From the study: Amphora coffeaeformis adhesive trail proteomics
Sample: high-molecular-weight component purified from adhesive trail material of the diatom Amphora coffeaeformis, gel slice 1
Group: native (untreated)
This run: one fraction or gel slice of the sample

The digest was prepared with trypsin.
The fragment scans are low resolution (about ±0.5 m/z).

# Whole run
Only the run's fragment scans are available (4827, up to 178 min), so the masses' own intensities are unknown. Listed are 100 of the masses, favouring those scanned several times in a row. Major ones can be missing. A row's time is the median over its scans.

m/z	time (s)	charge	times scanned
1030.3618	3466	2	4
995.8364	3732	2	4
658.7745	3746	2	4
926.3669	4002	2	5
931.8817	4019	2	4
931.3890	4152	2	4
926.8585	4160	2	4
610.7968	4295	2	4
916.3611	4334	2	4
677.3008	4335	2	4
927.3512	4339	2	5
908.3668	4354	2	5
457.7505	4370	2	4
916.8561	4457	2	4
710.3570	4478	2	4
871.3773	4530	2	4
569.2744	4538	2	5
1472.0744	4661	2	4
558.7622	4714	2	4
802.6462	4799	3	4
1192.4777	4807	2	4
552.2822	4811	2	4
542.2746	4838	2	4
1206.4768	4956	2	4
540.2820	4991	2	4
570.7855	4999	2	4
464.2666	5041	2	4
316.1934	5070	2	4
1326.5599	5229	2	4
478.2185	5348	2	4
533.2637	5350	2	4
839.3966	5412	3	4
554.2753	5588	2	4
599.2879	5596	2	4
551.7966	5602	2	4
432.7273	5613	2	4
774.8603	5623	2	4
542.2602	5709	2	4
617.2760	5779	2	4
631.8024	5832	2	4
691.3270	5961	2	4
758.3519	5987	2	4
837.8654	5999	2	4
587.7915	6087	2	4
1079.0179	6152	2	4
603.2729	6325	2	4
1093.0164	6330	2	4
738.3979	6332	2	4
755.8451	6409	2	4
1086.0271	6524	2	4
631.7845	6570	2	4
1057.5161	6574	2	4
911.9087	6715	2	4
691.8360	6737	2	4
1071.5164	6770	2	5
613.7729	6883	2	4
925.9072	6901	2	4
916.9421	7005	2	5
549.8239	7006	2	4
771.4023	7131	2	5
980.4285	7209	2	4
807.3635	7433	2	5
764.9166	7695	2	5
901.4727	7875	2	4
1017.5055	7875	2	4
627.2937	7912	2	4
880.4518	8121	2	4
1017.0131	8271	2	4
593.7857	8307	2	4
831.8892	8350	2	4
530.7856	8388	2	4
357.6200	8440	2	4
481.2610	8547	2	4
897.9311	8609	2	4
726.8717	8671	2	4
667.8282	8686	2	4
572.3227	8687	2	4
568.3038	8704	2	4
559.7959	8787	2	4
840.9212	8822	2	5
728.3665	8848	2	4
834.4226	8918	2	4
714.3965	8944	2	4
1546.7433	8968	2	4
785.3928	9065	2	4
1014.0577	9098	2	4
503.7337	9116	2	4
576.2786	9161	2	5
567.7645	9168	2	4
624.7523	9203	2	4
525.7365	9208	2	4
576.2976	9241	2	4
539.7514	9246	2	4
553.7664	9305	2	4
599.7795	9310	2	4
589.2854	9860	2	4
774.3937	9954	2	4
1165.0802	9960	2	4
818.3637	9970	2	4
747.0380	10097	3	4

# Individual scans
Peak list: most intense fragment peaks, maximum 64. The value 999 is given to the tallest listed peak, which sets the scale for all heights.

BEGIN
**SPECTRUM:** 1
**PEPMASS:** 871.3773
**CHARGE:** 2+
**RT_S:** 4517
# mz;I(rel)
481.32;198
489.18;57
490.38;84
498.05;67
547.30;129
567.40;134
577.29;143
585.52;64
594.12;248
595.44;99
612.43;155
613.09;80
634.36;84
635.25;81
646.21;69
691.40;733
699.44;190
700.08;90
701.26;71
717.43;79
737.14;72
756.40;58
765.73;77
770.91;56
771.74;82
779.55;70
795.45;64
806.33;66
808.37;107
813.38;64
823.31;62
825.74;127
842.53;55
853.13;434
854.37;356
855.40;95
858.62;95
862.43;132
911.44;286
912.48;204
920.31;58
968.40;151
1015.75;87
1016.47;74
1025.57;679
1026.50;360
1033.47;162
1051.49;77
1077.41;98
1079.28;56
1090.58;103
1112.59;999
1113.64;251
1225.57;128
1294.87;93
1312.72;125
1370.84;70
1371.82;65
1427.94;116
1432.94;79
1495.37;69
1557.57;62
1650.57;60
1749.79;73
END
Suggested sequence: GGSGGGGSISGGGYGSGGGSGGR (prob. 99%)
Marked peaks: 490.38 (y6) | 547.30 (y7) | 634.36 (y8) | 691.40 (y9) | 911.44 (y11) | 968.40 (y12) | 1025.57 (y13) | 1112.59 (y14) | 1225.57 (y15) | 1312.72 (y16) | 770.91 (y20++) | 717.43 (b10) | 1051.49 (b14) | 612.43 (b9-H2O) | 699.44 (b10-H2O) | 756.40 (b11-H2O) | 813.38 (b12-H2O) | 1033.47 (b14-H2O) | 1090.58 (b15-H2O) | 489.18 (a8) | 862.43 (parent-H2O++) | 912.48 (y11 isotope) | 1026.50 (y13 isotope) | 1113.64 (y14 isotope)

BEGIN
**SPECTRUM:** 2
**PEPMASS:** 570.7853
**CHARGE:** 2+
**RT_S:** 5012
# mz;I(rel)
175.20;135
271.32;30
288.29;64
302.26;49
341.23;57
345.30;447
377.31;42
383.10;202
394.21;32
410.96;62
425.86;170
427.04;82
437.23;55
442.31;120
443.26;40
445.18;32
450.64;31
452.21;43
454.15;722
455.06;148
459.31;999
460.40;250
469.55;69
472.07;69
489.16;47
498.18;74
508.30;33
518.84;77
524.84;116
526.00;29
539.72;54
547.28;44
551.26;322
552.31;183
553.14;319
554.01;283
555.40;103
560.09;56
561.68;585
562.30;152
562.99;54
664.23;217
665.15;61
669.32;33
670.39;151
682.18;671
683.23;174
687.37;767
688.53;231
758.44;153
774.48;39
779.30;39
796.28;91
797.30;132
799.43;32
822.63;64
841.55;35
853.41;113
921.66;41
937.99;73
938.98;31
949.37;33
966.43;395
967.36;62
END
Suggested sequence: (pyro)-QGVDADINGLR (prob. 99%)
Marked peaks: 175.20 (y1) | 288.29 (y2) | 345.30 (y3) | 459.31 (y4) | 687.37 (y6) | 758.44 (y7) | 383.10 (b4) | 454.15 (b5) | 682.18 (b7) | 796.28 (b8) | 853.41 (b9) | 966.43 (b10) | 442.31 (y4-NH3) | 555.40 (y5-NH3) | 669.32 (y6-H2O) | 670.39 (y6-NH3) | 551.26 (b6-H2O) | 664.23 (b7-H2O) | 779.30 (b8-NH3) | 949.37 (b10-NH3) | 561.68 (parent-H2O++) | 443.26 (y4-NH3 isotope) | 455.06 (b5 isotope) | 460.40 (y4 isotope) | 665.15 (b7-H2O isotope) | 683.23 (b7 isotope) | 688.53 (y6 isotope) | 967.36 (b10 isotope)

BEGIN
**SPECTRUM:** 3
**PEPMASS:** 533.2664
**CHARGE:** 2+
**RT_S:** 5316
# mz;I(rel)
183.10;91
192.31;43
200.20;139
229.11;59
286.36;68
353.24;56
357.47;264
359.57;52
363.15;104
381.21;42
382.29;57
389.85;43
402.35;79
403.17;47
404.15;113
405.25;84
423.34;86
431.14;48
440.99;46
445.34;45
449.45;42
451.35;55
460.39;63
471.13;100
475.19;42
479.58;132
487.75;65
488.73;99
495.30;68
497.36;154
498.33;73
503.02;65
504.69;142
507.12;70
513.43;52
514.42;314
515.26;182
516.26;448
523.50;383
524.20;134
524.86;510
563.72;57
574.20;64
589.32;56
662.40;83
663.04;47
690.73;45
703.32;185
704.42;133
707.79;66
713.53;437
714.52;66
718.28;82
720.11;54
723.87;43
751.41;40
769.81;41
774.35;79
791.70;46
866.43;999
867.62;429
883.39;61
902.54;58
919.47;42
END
Suggested sequence: AQYEDIAQK (prob. 99%)
Marked peaks: 574.20 (y5) | 703.32 (y6) | 866.43 (y7) | 200.20 (b2) | 363.15 (b3) | 919.47 (b8) | 488.73 (y8-H2O++) | 183.10 (b2-NH3) | 475.19 (b4-NH3) | 589.32 (b5-H2O) | 774.35 (b7-NH3) | 524.20 (parent-H2O++) | 867.62 (y7 isotope)

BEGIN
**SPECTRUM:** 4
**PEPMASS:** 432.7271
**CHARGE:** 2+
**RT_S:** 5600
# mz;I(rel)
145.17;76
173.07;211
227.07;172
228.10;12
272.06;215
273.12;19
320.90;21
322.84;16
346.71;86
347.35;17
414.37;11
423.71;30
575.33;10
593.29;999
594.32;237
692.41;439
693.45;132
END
Suggested sequence: TAVPGYEK (prob. 90%)
Marked peaks: 593.29 (y5) | 692.41 (y6) | 346.71 (y6++) | 173.07 (b2) | 272.06 (b3) | 145.17 (a2) | 423.71 (parent-H2O++) | 594.32 (y5 isotope) | 693.45 (y6 isotope)

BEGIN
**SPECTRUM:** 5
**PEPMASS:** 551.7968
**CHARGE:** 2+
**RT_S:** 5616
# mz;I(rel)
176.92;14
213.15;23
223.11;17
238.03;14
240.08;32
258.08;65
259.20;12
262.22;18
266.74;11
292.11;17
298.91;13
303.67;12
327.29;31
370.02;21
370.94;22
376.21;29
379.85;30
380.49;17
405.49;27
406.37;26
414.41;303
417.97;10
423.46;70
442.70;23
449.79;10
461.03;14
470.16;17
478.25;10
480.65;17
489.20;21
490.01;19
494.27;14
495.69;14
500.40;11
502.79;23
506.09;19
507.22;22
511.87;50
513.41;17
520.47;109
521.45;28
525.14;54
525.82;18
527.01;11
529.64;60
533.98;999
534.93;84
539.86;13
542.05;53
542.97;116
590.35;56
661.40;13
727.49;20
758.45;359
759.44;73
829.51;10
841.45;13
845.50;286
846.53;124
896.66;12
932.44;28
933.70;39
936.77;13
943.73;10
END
Suggested sequence: (cam)-LSSPATLNSR (prob. 85%); alternatively another sequence or form (prob. 15%)
Marked peaks: 376.21 (y3) | 489.20 (y4) | 590.35 (y5) | 758.45 (y7) | 379.85 (y7++) | 845.50 (y8) | 423.46 (y8++) | 932.44 (y9) | 258.08 (b2) | 414.41 (y8-H2O++) | 240.08 (b2-H2O) | 327.29 (b3-H2O) | 542.97 (parent-H2O++) | 759.44 (y7 isotope) | 846.53 (y8 isotope)

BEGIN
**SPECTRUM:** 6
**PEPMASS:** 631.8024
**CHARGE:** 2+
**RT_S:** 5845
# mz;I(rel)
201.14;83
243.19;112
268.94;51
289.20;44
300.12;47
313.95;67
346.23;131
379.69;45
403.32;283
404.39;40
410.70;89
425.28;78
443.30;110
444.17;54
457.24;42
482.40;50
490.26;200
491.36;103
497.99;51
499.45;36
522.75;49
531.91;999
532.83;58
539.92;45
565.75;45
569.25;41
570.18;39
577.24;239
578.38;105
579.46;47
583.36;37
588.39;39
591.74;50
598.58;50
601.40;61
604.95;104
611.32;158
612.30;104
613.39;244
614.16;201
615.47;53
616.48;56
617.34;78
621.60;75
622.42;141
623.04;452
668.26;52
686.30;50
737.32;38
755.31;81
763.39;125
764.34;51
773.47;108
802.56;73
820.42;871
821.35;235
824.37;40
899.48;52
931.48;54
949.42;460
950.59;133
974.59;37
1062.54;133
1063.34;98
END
Suggested sequence: SLLEGEGSSGGGGR (prob. 99%)
Marked peaks: 289.20 (y3) | 346.23 (y4) | 403.32 (y5) | 490.26 (y6) | 577.24 (y7) | 763.39 (y9) | 820.42 (y10) | 410.70 (y10++) | 949.42 (y11) | 1062.54 (y12) | 531.91 (y12++) | 588.39 (y13++) | 201.14 (b2) | 443.30 (b4) | 686.30 (b7) | 773.47 (b8) | 974.59 (b11) | 617.34 (y8-NH3) | 931.48 (y11-H2O) | 425.28 (b4-H2O) | 482.40 (b5-H2O) | 611.32 (b6-H2O) | 755.31 (b8-H2O) | 899.48 (b10-H2O) | 601.40 (a6) | 623.04 (parent-H2O++) | 404.39 (y5 isotope) | 578.38 (y7 isotope) | 764.34 (y9 isotope) | 821.35 (y10 isotope) | 950.59 (y11 isotope) | 1063.34 (y12 isotope)

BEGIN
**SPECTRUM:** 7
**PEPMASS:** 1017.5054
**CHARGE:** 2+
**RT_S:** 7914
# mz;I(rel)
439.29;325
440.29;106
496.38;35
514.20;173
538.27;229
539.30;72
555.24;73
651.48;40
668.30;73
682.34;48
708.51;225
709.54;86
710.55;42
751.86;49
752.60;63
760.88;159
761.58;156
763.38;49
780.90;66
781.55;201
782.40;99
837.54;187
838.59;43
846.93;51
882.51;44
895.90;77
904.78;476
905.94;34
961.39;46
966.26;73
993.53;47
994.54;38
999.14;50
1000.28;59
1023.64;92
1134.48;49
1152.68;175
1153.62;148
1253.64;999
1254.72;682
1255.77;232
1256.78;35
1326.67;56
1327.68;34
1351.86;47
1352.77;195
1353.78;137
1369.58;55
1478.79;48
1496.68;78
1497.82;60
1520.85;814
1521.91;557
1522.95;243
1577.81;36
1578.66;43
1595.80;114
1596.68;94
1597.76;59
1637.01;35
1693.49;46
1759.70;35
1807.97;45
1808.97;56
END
Suggested sequence: LIN(deam)GDPAVTEGEEGLVYTR (prob. 95%)
Marked peaks: 439.29 (y3) | 538.27 (y4) | 651.48 (y5) | 708.51 (y6) | 837.54 (y7) | 1023.64 (y9) | 1152.68 (y10) | 1253.64 (y11) | 1352.77 (y12) | 1520.85 (y14) | 760.88 (y14++) | 846.93 (y16++) | 1807.97 (y17) | 904.78 (y17++) | 514.20 (b5) | 682.34 (b7) | 781.55 (b8) | 882.51 (b9) | 1326.67 (b13) | 1496.68 (b15) | 1595.80 (b16) | 496.38 (b5-H2O) | 763.38 (b8-H2O) | 993.53 (b10-H2O) | 1478.79 (b15-H2O) | 1577.81 (b16-H2O) | 440.29 (y3 isotope) | 539.30 (y4 isotope) | 709.54 (y6 isotope) | 782.40 (b8 isotope) | 838.59 (y7 isotope) | 1153.62 (y10 isotope) | 1254.72 (y11 isotope) | 1327.68 (b13 isotope) | 1353.78 (y12 isotope) | 1497.82 (b15 isotope) | 1521.91 (y14 isotope) | 1596.68 (b16 isotope) | 1808.97 (y17 isotope)

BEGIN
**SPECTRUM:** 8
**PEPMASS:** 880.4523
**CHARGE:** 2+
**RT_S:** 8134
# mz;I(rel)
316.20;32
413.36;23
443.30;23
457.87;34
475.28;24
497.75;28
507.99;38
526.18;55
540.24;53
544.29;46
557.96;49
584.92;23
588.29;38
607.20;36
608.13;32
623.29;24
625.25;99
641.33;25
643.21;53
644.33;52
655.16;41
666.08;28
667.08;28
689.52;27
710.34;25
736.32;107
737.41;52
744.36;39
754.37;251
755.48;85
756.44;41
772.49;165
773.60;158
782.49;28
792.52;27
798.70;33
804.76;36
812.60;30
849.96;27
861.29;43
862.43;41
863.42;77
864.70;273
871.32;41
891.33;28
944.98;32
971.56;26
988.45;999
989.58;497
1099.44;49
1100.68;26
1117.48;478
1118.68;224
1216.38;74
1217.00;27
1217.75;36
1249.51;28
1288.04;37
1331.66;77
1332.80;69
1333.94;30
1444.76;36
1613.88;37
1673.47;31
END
Suggested sequence: TITLDVEPSDTIDNVK (prob. 99%)
Marked peaks: 475.28 (y4) | 588.29 (y5) | 689.52 (y6) | 891.33 (y8) | 988.45 (y9) | 1117.48 (y10) | 1331.66 (y12) | 1444.76 (y13) | 316.20 (b3) | 544.29 (b5) | 643.21 (b6) | 772.49 (b7) | 1613.88 (b15) | 971.56 (y9-NH3) | 1099.44 (y10-H2O) | 526.18 (b5-H2O) | 625.25 (b6-H2O) | 754.37 (b7-H2O) | 744.36 (a7) | 755.48 (b7-H2O isotope) | 989.58 (y9 isotope) | 1118.68 (y10 isotope) | 1332.80 (y12 isotope)

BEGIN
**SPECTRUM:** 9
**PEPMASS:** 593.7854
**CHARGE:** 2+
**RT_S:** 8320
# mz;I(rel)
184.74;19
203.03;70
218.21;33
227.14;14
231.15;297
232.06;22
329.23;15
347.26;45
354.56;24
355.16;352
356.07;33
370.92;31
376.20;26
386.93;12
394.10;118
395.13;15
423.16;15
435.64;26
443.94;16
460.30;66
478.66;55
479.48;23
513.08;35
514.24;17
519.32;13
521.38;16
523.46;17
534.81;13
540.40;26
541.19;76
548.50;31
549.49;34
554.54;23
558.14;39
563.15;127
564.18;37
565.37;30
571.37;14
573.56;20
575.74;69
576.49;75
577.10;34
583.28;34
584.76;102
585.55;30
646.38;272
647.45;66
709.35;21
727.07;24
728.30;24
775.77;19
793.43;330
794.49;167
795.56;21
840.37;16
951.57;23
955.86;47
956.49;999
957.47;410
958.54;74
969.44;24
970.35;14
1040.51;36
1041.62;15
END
Suggested sequence: TEYFGEIEAK (prob. 99%)
Marked peaks: 218.21 (y2) | 347.26 (y3) | 460.30 (y4) | 646.38 (y6) | 793.43 (y7) | 956.49 (y8) | 231.15 (b2) | 394.10 (b3) | 541.19 (b4) | 840.37 (b7) | 969.44 (b8) | 1040.51 (b9) | 376.20 (b3-H2O) | 709.35 (b6-H2O) | 951.57 (b8-H2O) | 203.03 (a2) | 584.76 (parent-H2O++) | 395.13 (b3 isotope) | 647.45 (y6 isotope) | 794.49 (y7 isotope) | 957.47 (y8 isotope) | 970.35 (b8 isotope) | 1041.62 (b9 isotope)

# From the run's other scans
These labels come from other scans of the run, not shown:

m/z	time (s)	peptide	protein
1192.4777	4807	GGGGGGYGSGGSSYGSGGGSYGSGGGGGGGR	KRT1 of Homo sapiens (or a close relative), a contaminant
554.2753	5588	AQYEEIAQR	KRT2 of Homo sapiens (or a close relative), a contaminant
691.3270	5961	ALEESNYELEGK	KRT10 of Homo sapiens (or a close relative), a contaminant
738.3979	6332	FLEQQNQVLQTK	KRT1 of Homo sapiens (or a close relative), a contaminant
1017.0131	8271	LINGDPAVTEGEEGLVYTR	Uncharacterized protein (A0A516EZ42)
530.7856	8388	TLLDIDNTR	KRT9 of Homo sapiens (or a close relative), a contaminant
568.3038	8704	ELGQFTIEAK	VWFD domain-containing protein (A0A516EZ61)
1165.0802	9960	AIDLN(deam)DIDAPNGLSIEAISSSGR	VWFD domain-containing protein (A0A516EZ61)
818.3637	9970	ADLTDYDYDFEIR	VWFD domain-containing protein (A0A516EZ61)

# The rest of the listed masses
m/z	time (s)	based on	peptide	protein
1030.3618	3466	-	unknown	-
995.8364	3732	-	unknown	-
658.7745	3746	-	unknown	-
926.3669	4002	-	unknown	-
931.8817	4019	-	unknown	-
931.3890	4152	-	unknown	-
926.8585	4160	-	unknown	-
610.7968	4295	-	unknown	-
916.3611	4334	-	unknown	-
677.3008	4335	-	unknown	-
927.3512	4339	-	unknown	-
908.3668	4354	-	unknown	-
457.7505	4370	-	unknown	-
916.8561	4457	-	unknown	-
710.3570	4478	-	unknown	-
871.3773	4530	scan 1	GGSGGGGSISGGGYGSGGGSGGR	KRT2 of Homo sapiens (or a close relative), a contaminant
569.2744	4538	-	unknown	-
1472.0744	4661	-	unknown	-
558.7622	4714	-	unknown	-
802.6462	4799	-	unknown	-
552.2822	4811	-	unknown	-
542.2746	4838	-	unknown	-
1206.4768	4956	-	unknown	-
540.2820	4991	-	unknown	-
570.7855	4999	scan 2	(pyro)-QGVDADINGLR	KRT9 of Homo sapiens (or a close relative), a contaminant
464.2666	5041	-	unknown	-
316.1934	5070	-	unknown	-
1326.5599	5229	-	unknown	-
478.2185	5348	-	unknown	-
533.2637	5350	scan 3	AQYEDIAQK	KRT1 of Homo sapiens (or a close relative), a contaminant
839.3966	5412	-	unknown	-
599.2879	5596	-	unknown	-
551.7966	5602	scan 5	(cam)-LSSPATLNSR	Trypsin (P00761) of Sus scrofa, a contaminant
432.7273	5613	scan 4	TAVPGYEK	VWFD domain-containing protein (A0A516EZ61)
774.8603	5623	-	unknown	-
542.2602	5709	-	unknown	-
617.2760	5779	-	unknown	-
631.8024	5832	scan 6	SLLEGEGSSGGGGR	KRT10 of Homo sapiens (or a close relative), a contaminant
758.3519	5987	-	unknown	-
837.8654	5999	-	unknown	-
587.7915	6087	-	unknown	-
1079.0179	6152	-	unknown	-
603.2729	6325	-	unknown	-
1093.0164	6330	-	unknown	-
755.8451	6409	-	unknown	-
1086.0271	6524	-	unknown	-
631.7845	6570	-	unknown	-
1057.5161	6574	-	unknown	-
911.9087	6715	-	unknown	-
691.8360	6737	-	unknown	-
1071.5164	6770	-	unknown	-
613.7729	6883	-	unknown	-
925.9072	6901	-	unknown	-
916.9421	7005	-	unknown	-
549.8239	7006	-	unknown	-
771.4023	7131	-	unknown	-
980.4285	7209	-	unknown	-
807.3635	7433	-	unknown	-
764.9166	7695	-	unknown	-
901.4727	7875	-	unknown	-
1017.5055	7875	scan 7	LIN(deam)GDPAVTEGEEGLVYTR	Uncharacterized protein (A0A516EZ42)
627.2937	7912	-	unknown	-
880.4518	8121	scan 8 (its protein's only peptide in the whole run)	TITLDVEPSDTIDNVK	Ubiquitin-like domain-containing protein (A0A7S3P4E7) (rests on one peptide)
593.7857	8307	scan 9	TEYFGEIEAK	VWFD domain-containing protein (A0A516EZ45)
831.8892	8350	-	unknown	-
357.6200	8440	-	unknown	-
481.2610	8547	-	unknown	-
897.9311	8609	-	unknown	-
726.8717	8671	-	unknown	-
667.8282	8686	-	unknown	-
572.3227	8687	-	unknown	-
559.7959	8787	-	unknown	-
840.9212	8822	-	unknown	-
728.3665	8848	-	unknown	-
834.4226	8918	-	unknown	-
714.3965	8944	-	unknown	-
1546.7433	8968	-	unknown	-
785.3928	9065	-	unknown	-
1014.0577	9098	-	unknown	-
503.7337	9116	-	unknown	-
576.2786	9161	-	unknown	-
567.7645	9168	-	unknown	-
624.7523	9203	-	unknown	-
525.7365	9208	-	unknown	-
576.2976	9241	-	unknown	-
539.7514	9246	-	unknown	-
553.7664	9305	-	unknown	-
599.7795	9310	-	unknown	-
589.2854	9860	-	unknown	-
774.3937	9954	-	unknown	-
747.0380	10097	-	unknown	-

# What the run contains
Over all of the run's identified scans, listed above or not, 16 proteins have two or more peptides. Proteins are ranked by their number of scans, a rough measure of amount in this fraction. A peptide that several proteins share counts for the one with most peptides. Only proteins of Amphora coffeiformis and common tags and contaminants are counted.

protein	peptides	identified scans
Trypsin (P00761, Sus scrofa), a common contaminant	7	287
Keratin, type II cytoskeletal 1 (KRT1, P04264, Homo sapiens), a common contaminant	14	92
VWFD domain-containing protein (A0A516EZ45)	5	89
VWFD domain-containing protein (A0A516EZ61)	10	82
VWFD domain-containing protein (A0A516EZ46)	3	65
Keratin, type I cytoskeletal 9 (KRT9, P35527, Homo sapiens), a common contaminant	7	52
VWFD domain-containing protein (A0A516EZ43)	3	45
Keratin, type II cytoskeletal 2 epidermal (KRT2, P35908, Homo sapiens), a common contaminant	6	43
Keratin, type I cytoskeletal 10 (KRT10, P13645, Homo sapiens), a common contaminant	9	39
Uncharacterized protein (A0A516EZ42)	2	34
Actin (ACOF00016_LOCUS7349, A0A6S8K541)	5	28
Ribulose bisphosphate carboxylase large chain (ACOF00016_LOCUS1220, A0A7S3KWI0)	4	21
Fucoxanthin-chlorophyll a/c light-harvesting protein (ACOF00016_LOCUS4440, A0A7S3L203)	2	12
Albumin (ALB, P02769, Bos taurus), a common contaminant	4	11
ATP synthase subunit beta (ACOF00016_LOCUS10512, A0A7S3P4X2)	2	6
Ribosomal protein L30 ferredoxin-like fold domain-containing protein (ACOF00016_LOCUS10628, A0A7S3L888)	2	3